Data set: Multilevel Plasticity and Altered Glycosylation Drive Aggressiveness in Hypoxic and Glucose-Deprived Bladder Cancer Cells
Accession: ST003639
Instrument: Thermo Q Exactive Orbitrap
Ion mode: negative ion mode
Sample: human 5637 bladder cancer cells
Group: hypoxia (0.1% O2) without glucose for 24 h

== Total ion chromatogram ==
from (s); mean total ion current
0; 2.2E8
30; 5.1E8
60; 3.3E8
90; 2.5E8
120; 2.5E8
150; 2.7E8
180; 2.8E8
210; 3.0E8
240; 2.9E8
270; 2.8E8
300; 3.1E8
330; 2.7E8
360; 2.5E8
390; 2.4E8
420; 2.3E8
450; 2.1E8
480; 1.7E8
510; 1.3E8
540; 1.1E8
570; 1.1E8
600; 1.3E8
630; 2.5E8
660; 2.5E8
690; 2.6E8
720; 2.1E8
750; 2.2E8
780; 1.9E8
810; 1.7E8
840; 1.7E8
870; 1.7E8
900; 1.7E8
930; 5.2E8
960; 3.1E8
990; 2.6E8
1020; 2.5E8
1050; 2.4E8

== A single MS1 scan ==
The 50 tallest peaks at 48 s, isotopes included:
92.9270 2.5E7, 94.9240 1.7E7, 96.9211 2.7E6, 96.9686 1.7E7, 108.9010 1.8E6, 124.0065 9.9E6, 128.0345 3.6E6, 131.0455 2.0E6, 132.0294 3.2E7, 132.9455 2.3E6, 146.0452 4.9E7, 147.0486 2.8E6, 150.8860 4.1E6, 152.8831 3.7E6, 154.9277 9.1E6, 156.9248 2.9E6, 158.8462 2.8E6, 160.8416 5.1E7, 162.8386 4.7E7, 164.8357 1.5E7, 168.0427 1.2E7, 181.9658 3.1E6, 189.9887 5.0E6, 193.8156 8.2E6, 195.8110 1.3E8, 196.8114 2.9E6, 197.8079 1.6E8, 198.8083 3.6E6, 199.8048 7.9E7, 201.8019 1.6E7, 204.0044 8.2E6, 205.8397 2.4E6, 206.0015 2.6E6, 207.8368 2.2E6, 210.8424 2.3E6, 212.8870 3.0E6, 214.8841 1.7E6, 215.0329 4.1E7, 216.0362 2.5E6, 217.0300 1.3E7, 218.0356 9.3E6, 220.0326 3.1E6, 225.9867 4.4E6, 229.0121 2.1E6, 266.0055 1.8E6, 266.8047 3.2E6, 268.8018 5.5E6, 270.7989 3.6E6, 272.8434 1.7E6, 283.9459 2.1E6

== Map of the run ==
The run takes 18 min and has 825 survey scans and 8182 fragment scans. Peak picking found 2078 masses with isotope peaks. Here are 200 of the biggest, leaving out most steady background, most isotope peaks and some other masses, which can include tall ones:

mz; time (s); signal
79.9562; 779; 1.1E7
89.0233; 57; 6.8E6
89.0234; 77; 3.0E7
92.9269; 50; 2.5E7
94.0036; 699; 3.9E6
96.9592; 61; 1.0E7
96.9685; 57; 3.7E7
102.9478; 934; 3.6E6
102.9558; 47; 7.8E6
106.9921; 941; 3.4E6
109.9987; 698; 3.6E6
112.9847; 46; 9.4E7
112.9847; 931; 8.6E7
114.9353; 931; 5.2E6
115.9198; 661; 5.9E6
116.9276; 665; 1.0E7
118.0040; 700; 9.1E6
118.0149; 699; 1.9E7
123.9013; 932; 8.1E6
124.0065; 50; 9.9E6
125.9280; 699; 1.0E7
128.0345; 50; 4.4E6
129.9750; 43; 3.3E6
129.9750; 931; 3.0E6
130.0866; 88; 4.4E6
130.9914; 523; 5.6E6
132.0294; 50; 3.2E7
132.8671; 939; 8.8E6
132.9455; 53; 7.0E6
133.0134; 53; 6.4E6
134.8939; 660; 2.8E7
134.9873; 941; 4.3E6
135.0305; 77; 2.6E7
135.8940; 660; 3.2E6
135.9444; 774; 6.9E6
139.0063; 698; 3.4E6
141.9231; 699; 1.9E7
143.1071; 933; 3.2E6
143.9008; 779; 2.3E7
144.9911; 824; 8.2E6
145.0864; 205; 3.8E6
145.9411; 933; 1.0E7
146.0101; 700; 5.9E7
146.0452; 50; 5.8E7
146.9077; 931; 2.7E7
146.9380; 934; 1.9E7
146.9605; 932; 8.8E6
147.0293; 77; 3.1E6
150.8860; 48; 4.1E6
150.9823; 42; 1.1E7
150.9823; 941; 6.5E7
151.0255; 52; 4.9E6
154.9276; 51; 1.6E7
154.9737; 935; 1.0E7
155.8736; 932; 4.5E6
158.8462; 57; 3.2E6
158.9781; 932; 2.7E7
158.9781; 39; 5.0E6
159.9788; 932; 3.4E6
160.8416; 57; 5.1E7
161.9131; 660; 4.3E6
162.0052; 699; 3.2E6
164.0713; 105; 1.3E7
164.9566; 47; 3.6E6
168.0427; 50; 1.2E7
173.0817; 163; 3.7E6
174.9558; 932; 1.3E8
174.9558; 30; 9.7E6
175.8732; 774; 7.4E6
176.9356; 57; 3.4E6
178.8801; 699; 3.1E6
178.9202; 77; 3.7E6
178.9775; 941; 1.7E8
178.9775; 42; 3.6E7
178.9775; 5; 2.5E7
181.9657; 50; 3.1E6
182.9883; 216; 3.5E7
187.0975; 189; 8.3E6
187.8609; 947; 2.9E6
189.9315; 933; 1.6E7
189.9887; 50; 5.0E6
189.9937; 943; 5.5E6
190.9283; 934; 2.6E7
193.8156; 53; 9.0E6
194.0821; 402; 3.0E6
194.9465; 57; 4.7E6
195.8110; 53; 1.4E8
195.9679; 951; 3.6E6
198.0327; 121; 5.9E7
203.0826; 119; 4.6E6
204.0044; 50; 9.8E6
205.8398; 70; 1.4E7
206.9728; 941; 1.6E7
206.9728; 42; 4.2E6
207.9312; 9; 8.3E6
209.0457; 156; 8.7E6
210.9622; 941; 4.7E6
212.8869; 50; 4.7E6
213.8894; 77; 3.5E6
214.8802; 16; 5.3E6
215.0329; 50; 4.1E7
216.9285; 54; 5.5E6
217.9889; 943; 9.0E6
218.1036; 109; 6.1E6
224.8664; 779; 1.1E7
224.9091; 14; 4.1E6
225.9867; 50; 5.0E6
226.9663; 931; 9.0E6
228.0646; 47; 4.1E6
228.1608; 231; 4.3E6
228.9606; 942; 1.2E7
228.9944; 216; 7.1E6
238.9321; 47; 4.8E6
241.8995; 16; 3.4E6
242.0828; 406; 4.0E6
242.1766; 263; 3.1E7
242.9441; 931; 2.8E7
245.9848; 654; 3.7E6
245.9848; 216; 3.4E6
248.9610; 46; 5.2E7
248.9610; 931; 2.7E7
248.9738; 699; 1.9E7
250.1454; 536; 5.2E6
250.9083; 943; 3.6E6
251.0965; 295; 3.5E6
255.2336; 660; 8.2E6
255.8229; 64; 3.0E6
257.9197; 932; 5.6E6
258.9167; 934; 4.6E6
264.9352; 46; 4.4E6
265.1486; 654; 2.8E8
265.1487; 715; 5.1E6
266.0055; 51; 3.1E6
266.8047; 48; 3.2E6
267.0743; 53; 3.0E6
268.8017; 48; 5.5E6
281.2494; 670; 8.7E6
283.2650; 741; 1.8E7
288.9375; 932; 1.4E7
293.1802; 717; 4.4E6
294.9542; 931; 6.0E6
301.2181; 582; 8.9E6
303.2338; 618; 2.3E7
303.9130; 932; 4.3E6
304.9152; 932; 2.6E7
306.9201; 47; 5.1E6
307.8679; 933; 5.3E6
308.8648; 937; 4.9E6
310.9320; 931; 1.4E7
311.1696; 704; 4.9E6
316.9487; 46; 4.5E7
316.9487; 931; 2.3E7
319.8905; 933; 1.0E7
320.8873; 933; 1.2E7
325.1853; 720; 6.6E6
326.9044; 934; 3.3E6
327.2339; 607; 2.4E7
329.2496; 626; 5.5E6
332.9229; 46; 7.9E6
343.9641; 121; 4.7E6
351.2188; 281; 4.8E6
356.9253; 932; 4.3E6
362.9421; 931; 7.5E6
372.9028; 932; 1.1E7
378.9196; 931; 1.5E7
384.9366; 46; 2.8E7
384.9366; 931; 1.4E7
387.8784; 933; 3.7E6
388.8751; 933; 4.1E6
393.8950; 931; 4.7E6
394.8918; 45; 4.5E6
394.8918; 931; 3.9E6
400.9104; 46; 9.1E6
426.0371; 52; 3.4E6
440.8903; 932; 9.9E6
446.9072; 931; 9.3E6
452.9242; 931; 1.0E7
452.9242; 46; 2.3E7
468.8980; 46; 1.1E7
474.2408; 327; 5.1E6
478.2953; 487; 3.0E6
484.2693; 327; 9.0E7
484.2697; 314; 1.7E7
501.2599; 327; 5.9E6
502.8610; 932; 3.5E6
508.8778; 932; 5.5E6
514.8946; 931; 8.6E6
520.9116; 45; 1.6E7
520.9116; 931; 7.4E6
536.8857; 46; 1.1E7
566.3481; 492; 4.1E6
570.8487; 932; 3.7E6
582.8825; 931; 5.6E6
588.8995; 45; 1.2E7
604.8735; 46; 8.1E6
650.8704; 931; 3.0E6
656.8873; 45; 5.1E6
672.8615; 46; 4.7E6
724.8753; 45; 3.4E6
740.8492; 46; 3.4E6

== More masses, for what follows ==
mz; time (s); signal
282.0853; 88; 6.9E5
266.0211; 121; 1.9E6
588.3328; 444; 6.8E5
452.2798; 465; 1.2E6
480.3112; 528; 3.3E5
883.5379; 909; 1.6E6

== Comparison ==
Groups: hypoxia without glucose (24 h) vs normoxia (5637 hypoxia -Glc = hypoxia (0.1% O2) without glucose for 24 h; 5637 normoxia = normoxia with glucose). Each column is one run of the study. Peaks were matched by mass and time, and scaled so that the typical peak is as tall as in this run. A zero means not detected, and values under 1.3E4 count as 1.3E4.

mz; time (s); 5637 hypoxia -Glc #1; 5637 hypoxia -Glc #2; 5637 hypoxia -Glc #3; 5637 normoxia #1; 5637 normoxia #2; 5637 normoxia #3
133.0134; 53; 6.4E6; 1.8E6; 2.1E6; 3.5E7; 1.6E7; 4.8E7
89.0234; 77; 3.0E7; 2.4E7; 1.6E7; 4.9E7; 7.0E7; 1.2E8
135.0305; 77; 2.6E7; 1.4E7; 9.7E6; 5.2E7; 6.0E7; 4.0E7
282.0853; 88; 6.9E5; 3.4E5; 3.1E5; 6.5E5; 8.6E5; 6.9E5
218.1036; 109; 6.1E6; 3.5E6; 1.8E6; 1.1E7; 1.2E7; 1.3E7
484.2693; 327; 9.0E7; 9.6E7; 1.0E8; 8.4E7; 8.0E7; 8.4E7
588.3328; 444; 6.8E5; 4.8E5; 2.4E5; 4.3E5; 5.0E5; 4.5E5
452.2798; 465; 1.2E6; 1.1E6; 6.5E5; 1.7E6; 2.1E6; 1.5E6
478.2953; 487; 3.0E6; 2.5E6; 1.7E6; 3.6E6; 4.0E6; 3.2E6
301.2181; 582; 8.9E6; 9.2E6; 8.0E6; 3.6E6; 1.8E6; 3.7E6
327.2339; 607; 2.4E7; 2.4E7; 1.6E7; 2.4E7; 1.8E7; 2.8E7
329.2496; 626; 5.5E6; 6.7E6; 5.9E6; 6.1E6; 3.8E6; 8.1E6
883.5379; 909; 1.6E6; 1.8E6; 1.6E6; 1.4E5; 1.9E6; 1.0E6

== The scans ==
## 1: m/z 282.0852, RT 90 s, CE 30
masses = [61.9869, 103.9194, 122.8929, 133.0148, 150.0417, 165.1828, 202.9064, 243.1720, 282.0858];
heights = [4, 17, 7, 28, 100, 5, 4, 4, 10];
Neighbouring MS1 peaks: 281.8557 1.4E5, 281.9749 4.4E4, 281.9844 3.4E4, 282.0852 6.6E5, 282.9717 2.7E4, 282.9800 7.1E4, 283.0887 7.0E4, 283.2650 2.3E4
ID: Likely Guanosine, Nc1nc2c(ncn2C2OC(CO)C(O)C2O)c(=O)[nH]1 or a close isomer (C10H13N5O5, [M-H]-).
Peak assignments: m/z 282.0858 C10H12N5O5- (precursor) | m/z 150.0417 C4H8NO5- | m/z 133.0148 C4H5O5-
Possible structures for C10H13N5O5 [M-H]- (probability): Guanosine, Nc1nc2c(ncn2C2OC(CO)C(O)C2O)c(=O)[nH]1 (0.31) | Nc1nc2c(ncn2C2(O)COC(CO)C2O)c(=O)[nH]1 (0.05) | something else (0.64)

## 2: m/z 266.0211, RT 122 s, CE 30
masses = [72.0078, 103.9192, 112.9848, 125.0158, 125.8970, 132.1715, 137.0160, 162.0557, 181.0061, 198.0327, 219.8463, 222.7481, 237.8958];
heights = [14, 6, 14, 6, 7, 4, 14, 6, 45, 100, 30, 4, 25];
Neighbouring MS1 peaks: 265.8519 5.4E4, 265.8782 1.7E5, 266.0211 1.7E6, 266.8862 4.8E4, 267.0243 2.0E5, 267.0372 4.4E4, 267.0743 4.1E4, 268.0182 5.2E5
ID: Tentatively 2-Chloro-phenylalanine, NC(Cc1ccccc1Cl)C(=O)O (C9H10ClNO2, [M-H+HCOONa]-). This ion alone may not settle the call.
Peak assignments: m/z 198.0327 C9H9ClNO2- | m/z 181.0061 C9H6ClO2- | m/z 137.0160 C8H6Cl-

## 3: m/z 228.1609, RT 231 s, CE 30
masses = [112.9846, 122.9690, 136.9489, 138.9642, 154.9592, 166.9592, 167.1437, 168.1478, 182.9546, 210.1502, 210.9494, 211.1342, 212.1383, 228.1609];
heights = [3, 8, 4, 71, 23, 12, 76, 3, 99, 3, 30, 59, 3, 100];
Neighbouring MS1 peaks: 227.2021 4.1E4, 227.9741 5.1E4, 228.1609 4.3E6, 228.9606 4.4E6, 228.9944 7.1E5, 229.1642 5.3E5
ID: C12H22NO3-; most likely C12H23NO3 as [M-H]-. No structure assigned. Much of the strong signal is not assigned to this ion. The spectrum may be mixed.

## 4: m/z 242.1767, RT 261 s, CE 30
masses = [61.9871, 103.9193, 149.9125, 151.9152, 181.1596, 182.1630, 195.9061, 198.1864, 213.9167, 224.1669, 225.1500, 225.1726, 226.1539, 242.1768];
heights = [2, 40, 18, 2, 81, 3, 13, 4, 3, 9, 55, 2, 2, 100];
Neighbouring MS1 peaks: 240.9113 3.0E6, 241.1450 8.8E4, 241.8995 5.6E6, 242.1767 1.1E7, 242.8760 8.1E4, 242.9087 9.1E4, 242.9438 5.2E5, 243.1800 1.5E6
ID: C13H24NO3-; most likely C13H25NO3 as [M-H]-. No structure assigned.
Peak assignments: m/z 242.1768 C13H24NO3- (precursor) | m/z 225.1500 C13H21O3- | m/z 224.1669 C13H22NO2- | m/z 198.1864 C12H24NO- | m/z 181.1596 C12H21O-
Possible structures for C13H25NO3 [M-H]- (probability): 13-amino-13-oxotridecanoic acid, NC(=O)CCCCCCCCCCCC(=O)O (in silico) (0.21) | something else (0.79)

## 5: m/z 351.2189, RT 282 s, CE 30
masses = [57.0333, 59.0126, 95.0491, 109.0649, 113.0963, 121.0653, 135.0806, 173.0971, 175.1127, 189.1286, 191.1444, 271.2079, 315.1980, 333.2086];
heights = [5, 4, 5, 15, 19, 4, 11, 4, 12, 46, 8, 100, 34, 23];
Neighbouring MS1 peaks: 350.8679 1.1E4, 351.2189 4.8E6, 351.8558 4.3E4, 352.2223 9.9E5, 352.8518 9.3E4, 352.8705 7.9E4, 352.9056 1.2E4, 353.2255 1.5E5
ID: Level 2: Prostaglandin E2 | C20H32O5 | [M-H]- | CCCCCC(O)C=CC1C(O)CC(=O)C1CC=CCCCC(=O)O Ambiguous: prostaglandin h2 (CCCCCC(O)C=CC1C2CC(OO2)C1CC=CCCCC(=O)O) fits too. Compound class: Lipids and lipid-like molecules / Fatty Acyls.
Peak assignments: m/z 333.2086 C20H29O4- | m/z 315.1980 C20H27O3- | m/z 271.2079 C19H27O- | m/z 191.1444 C13H19O- | m/z 189.1286 C13H17O- | m/z 175.1127 C12H15O- | m/z 173.0971 C12H13O-

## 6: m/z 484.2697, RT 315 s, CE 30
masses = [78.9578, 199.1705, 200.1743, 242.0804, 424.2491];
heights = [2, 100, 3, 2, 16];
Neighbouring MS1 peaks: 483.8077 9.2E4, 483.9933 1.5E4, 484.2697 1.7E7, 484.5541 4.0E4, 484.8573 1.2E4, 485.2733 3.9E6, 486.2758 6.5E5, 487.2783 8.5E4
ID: lysophosphatidylcholine; LPC 12:0; C20H42NO7P; [M+HCOO]-.
Peak assignments: m/z 424.2491 C19H39NO7P- | m/z 199.1705 C12H23O2-

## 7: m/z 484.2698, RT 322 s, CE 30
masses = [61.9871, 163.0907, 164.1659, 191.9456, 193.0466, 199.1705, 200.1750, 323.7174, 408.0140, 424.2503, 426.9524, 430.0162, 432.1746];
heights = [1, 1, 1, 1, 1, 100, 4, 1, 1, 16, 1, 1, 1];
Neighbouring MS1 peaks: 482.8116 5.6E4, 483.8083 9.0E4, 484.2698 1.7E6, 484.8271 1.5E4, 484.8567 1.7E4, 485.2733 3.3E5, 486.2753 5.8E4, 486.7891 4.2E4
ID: Lipid: LPC 12:0 (C20H42NO7P, [M+HCOO]-). Branching and the place of the chain on the backbone are not determined.
Peak assignments: m/z 424.2503 C19H39NO7P- | m/z 199.1705 C12H23O2-

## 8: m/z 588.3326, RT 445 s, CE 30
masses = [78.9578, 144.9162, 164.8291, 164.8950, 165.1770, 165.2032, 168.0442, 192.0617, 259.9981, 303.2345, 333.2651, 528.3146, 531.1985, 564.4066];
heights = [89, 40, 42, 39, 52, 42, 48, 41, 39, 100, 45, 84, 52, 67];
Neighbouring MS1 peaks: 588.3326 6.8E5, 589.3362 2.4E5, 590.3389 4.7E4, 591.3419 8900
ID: LPC 20:4, C28H50NO7P, [M+HCOO]-; lysophosphatidylcholine by its class-specific fragments. The chain is known only by its carbons and double bonds.
Peak assignments: m/z 333.2651 C18H37O5- | m/z 303.2345 C20H31O2- | m/z 259.9981 C8H7NO7P- | m/z 168.0442 C4H11NO4P-

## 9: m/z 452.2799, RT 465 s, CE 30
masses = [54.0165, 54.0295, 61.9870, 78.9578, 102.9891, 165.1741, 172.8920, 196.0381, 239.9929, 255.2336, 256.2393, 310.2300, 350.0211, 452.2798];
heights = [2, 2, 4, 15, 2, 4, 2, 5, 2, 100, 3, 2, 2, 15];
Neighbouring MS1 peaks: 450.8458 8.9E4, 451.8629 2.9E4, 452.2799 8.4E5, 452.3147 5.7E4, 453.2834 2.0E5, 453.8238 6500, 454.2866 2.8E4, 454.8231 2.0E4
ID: lysophosphatidylethanolamine; LPE 16:0; C21H44NO7P; [M-H]-. Branching and the place of the chain on the backbone are not determined.
Peak assignments: m/z 452.2798 C21H43NO7P- (precursor) | m/z 255.2336 C16H31O2- | m/z 196.0381 C5H11NO5P-

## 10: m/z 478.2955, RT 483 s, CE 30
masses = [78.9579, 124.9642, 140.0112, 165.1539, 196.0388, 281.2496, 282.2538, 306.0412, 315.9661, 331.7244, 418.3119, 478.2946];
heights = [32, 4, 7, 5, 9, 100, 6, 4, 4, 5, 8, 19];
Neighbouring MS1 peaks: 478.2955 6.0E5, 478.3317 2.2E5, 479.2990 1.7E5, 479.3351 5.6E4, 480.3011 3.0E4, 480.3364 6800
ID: [M-H]- of LPE 18:1, C23H46NO7P (rule-based lipid annotation).
Peak assignments: m/z 478.2946 C23H45NO7P- (precursor) | m/z 281.2496 C18H33O2- | m/z 196.0388 C5H11NO5P- | m/z 124.9642 CH2O5P-

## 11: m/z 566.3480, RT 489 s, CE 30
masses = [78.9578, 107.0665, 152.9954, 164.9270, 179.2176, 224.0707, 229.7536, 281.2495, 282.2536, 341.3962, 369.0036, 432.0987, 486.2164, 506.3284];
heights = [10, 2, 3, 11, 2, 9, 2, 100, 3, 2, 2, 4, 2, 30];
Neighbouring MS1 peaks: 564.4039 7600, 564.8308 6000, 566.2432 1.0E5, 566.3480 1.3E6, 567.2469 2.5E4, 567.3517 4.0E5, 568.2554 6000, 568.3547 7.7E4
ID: [M+HCOO]- of LPC 18:1, C26H52NO7P (rule-based lipid annotation). The chain is known only by its carbons and double bonds.
Peak assignments: m/z 506.3284 C25H49NO7P- | m/z 281.2495 C18H33O2- | m/z 224.0707 C7H15NO5P-

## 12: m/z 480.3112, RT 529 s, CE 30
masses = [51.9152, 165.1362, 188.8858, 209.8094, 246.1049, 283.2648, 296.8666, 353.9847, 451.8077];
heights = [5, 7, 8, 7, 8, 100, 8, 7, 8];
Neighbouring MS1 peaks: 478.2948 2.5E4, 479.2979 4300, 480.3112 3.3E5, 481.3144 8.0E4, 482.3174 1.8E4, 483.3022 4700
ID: Tentatively the lipid LPE 18:0 (C23H48NO7P, [M-H]-). A better scan would help confirm this.
Peak assignments: m/z 283.2648 C18H35O2-

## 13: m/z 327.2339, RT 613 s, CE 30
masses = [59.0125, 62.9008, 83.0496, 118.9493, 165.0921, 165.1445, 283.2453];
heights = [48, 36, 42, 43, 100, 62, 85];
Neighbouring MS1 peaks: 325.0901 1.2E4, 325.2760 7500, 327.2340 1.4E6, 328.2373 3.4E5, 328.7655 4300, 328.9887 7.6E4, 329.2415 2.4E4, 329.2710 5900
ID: Likely the lipid FA 22:6 (C22H32O2, [M-H]-). A better scan would help confirm this.
Peak assignments: m/z 283.2453 C21H31- | m/z 165.0921 C10H13O2- | m/z 83.0496 C5H7O-

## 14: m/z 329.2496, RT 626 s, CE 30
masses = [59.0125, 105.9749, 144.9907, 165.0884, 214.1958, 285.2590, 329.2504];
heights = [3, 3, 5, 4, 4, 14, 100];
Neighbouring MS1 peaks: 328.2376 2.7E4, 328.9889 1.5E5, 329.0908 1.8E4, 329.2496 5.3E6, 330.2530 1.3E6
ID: Tentatively the lipid FA 22:5 (C22H34O2, [M-H]-).

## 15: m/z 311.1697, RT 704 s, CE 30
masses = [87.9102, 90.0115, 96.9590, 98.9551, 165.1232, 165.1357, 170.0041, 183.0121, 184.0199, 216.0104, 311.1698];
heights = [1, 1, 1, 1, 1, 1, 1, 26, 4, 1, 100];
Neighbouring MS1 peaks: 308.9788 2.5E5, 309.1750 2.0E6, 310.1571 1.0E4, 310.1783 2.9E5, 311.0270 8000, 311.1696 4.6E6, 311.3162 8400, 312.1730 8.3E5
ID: C17H27O3S-; most likely C17H28O3S as [M-H]-. No structure assigned. Likely class: Benzene and substituted derivatives.
Peak assignments: m/z 311.1698 C17H27O3S- (precursor) | m/z 184.0199 C8H8O3S-• | m/z 183.0121 C8H7O3S-
Possible structures for C17H28O3S [M-H]- (probability): 4-undecan-3-ylbenzenesulfonic acid, CCCCCCCCC(CC)c1ccc(S(=O)(=O)O)cc1 (0.13) | 4-undecan-6-ylbenzenesulfonic acid, CCCCCC(CCCCC)c1ccc(S(=O)(=O)O)cc1 (0.11) | C11-LAS, CCCCCCC(CCCC)c1ccc(S(=O)(=O)O)cc1 (0.07) | 4-undecan-2-ylbenzenesulfonic acid, CCCCCCCCCC(C)c1ccc(S(=O)(=O)O)cc1 (0.07) | something else (0.62)

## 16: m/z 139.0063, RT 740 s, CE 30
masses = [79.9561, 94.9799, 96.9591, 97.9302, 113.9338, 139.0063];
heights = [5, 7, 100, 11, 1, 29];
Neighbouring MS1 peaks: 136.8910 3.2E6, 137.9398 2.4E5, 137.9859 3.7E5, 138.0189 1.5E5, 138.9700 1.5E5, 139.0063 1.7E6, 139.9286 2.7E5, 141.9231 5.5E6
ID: C3H7O4S-; most likely C3H8O4S as [M-H]-. No structure assigned.

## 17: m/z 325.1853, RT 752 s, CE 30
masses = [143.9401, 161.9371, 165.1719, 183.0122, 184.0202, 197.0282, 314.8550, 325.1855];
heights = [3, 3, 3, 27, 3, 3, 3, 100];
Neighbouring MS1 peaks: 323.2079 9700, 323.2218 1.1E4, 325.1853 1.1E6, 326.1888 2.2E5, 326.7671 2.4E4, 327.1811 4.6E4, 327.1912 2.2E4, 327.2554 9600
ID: C18H29O3S-; most likely C18H30O3S as [M-H]-. No structure assigned. Likely class: Benzene and substituted derivatives.
Peak assignments: m/z 325.1855 C18H29O3S- (precursor) | m/z 197.0282 C9H9O3S- | m/z 183.0122 C8H7O3S-
Possible structures for C18H30O3S [M-H]- (probability): 4-dodecan-6-ylbenzenesulfonic acid, CCCCCCC(CCCCC)c1ccc(S(=O)(=O)O)cc1 (0.24) | 4-dodecan-3-ylbenzenesulfonic acid, CCCCCCCCCC(CC)c1ccc(S(=O)(=O)O)cc1 (0.13) | 4-dodecan-5-ylbenzenesulfonic acid, CCCCCCCC(CCCC)c1ccc(S(=O)(=O)O)cc1 (0.11) | Dodecylbenzenesulfonic acid, CCCCCCCCCCCCc1ccc(S(=O)(=O)O)cc1 (0.05) | 4-dodecan-4-ylbenzenesulfonic acid, CCCCCCCCC(CCC)c1ccc(S(=O)(=O)O)cc1 (0.04) | something else (0.43)

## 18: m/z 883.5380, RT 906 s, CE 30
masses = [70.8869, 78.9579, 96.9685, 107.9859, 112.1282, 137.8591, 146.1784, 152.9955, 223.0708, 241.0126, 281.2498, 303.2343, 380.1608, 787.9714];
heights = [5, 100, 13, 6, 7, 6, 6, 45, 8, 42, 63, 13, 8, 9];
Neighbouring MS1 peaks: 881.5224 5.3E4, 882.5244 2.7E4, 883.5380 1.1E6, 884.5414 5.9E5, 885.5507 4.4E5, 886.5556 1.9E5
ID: Lipid: PI 18:1_20:4 (C47H81O13P, [M-H]-).
Peak assignments: m/z 303.2343 C20H31O2- | m/z 281.2498 C18H33O2- | m/z 241.0126 C6H10O8P- | m/z 152.9955 C3H6O5P-

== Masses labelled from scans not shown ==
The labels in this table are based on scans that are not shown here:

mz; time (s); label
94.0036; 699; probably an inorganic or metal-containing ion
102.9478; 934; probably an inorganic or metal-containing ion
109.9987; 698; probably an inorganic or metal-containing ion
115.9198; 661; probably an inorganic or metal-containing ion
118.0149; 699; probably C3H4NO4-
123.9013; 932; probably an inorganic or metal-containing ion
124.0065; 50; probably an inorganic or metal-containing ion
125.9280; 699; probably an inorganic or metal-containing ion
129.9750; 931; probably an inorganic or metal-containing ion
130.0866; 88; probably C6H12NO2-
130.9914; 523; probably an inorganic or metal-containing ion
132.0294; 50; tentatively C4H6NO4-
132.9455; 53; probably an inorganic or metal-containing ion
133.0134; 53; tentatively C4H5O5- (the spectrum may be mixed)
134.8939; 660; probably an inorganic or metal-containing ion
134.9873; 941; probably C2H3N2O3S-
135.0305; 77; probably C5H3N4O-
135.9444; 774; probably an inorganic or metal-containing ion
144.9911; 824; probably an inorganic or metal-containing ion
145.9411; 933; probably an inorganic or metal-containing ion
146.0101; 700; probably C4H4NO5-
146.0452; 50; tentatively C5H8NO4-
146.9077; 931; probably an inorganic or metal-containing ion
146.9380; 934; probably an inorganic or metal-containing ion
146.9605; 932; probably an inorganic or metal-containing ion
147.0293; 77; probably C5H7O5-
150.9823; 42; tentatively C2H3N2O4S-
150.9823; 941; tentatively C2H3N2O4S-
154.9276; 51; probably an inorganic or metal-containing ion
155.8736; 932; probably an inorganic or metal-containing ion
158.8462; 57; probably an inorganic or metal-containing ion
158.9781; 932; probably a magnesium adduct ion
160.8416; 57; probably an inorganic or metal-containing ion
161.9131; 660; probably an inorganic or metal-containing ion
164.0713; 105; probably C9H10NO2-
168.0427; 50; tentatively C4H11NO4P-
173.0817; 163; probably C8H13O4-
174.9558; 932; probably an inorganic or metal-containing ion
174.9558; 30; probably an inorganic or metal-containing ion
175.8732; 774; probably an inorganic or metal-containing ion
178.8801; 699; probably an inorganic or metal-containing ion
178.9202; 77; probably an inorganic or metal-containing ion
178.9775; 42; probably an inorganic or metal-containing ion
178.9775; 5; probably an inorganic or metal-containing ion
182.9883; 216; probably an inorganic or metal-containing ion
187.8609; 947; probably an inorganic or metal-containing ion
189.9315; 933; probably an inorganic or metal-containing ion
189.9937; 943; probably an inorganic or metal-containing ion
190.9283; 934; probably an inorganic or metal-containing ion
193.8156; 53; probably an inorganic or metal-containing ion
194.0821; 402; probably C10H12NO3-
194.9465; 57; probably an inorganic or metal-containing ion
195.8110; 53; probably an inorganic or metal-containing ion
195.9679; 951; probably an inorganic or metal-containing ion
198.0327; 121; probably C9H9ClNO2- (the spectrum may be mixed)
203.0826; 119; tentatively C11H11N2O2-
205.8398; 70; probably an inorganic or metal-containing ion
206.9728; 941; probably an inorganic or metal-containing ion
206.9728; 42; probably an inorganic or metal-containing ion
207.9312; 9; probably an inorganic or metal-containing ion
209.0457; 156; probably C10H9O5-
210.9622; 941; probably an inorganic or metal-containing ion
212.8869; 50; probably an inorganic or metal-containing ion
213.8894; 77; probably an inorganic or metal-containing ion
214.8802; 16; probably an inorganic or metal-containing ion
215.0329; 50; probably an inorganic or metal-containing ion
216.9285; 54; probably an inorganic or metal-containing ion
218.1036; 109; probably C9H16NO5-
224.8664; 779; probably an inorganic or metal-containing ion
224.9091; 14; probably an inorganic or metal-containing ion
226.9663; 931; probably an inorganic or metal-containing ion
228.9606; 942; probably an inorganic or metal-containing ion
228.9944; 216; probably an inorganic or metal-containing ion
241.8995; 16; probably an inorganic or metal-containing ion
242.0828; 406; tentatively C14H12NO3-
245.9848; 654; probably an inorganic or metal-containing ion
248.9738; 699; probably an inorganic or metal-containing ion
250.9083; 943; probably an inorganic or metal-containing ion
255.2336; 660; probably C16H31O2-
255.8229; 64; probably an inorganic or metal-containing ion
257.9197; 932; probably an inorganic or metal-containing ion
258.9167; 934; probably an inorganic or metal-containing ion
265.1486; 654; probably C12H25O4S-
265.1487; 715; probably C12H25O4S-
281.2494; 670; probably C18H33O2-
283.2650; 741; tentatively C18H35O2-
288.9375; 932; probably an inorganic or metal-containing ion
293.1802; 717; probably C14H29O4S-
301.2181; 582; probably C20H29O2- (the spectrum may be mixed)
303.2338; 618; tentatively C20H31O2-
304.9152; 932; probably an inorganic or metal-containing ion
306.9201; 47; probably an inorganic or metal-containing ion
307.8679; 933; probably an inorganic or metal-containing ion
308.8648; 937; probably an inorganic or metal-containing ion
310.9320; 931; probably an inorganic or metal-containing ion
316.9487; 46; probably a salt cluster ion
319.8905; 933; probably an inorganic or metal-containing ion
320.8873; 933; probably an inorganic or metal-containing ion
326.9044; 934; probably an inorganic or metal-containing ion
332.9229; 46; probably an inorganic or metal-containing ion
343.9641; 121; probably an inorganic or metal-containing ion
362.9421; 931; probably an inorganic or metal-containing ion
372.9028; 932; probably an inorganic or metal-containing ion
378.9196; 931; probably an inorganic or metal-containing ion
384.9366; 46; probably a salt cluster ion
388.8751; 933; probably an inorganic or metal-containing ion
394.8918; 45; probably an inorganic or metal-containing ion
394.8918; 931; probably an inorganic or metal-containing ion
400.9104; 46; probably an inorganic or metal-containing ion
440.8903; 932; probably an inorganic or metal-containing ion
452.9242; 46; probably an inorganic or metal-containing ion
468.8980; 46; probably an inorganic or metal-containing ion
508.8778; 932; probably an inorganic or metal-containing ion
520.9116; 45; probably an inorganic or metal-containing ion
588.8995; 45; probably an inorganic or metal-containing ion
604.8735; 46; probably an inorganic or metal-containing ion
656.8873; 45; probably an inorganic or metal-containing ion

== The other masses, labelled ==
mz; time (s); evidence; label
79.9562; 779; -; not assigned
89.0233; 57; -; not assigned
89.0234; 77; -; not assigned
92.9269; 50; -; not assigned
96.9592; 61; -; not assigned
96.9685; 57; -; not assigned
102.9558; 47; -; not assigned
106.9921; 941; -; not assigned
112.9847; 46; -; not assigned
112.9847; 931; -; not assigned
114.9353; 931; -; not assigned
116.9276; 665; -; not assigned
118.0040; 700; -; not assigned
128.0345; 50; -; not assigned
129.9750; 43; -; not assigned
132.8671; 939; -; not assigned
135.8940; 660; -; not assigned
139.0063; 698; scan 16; probably C3H8O4S [M-H]-
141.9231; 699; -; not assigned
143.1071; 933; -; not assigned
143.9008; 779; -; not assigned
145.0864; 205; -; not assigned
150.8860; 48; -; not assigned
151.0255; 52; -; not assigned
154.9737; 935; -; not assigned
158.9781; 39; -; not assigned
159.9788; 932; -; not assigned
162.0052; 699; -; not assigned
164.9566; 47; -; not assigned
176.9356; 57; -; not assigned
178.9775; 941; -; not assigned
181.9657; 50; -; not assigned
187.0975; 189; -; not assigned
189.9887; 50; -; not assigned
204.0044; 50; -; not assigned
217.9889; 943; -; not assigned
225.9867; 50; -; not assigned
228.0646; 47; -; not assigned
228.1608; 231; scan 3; probably C12H23NO3 [M-H]- (the spectrum may be mixed)
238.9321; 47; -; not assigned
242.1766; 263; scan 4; probably C13H25NO3 [M-H]-
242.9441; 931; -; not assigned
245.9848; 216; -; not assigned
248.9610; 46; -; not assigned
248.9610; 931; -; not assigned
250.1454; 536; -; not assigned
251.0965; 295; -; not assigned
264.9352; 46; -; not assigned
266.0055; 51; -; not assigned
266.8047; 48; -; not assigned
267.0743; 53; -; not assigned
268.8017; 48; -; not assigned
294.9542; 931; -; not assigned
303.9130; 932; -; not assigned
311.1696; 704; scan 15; probably C17H28O3S [M-H]-
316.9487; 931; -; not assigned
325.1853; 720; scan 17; probably C18H30O3S [M-H]-
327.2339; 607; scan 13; likely FA 22:6, C22H32O2 [M-H]-
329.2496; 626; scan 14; tentatively FA 22:5, C22H34O2 [M-H]-
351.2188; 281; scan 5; putatively Prostaglandin E2 or an isomer, C20H32O5 [M-H]-
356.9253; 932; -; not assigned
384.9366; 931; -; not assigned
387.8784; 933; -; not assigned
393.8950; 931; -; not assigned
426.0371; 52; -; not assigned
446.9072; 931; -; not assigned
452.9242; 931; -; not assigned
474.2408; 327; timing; probably [M+Cl]- of the molecule that gives 484.2693 (LPC 12:0)
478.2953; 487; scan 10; LPE 18:1, C23H46NO7P [M-H]-
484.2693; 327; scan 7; LPC 12:0, C20H42NO7P [M+HCOO]-
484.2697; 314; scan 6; LPC 12:0, C20H42NO7P [M+HCOO]-
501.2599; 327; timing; probably [M+NO3]- of the molecule that gives 484.2693 (LPC 12:0)
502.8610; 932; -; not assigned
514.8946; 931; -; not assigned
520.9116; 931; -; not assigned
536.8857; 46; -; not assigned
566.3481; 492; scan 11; LPC 18:1, C26H52NO7P [M+HCOO]-
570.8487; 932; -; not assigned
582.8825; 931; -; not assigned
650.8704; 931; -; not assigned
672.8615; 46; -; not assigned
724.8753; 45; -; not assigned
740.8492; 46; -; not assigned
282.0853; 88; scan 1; likely Guanosine or an isomer, C10H13N5O5 [M-H]-
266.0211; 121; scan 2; tentatively 2-Chloro-phenylalanine, C9H10ClNO2 [M-H+HCOONa]-, often an added standard
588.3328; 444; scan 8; LPC 20:4, C28H50NO7P [M+HCOO]-
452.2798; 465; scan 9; LPE 16:0, C21H44NO7P [M-H]-
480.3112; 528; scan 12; tentatively LPE 18:0, C23H48NO7P [M-H]-
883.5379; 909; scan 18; PI 18:1_20:4, C47H81O13P [M-H]-

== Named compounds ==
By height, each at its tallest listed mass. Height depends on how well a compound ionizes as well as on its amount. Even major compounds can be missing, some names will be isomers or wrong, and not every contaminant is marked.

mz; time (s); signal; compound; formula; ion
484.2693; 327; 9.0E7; LPC 12:0; C20H42NO7P; [M+HCOO]-
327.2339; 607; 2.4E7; likely FA 22:6; C22H32O2; [M-H]-
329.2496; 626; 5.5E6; tentatively FA 22:5; C22H34O2; [M-H]-
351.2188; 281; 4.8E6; putatively Prostaglandin E2 or an isomer; C20H32O5; [M-H]-
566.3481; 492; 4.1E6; LPC 18:1; C26H52NO7P; [M+HCOO]-
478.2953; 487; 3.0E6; LPE 18:1; C23H46NO7P; [M-H]-
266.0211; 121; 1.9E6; tentatively 2-Chloro-phenylalanine, often an added standard; C9H10ClNO2; [M-H+HCOONa]-
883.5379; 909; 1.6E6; PI 18:1_20:4; C47H81O13P; [M-H]-
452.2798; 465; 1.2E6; LPE 16:0; C21H44NO7P; [M-H]-
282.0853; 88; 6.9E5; likely Guanosine or an isomer; C10H13N5O5; [M-H]-
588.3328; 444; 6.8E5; LPC 20:4; C28H50NO7P; [M+HCOO]-
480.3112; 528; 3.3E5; tentatively LPE 18:0; C23H48NO7P; [M-H]-

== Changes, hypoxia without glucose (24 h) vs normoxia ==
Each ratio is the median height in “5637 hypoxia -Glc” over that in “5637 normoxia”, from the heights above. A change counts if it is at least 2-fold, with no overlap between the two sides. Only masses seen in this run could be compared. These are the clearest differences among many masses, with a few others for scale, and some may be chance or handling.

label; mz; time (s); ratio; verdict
probably C20H29O2- (the spectrum may be mixed); 301.2181; 582; 2.5; higher in 5637 hypoxia -Glc
PI 18:1_20:4, C47H81O13P [M-H]-; 883.5379; 909; 1.6; no clear change
LPC 12:0, C20H42NO7P [M+HCOO]-; 484.2693; 327; 1.1; no clear change
LPC 20:4, C28H50NO7P [M+HCOO]-; 588.3328; 444; 1.1; no clear change
likely FA 22:6, C22H32O2 [M-H]-; 327.2339; 607; 1; no clear change
tentatively FA 22:5, C22H34O2 [M-H]-; 329.2496; 626; 0.97; no clear change
LPE 18:1, C23H46NO7P [M-H]-; 478.2953; 487; 0.69; no clear change
LPE 16:0, C21H44NO7P [M-H]-; 452.2798; 465; 0.65; no clear change
likely Guanosine or an isomer, C10H13N5O5 [M-H]-; 282.0853; 88; 0.49; no clear change
not assigned; 89.0234; 77; 0.34; lower in 5637 hypoxia -Glc
probably C9H16NO5-; 218.1036; 109; 0.29; lower in 5637 hypoxia -Glc
probably C5H3N4O-; 135.0305; 77; 0.27; lower in 5637 hypoxia -Glc
tentatively C4H5O5- (the spectrum may be mixed); 133.0134; 53; 0.06; lower in 5637 hypoxia -Glc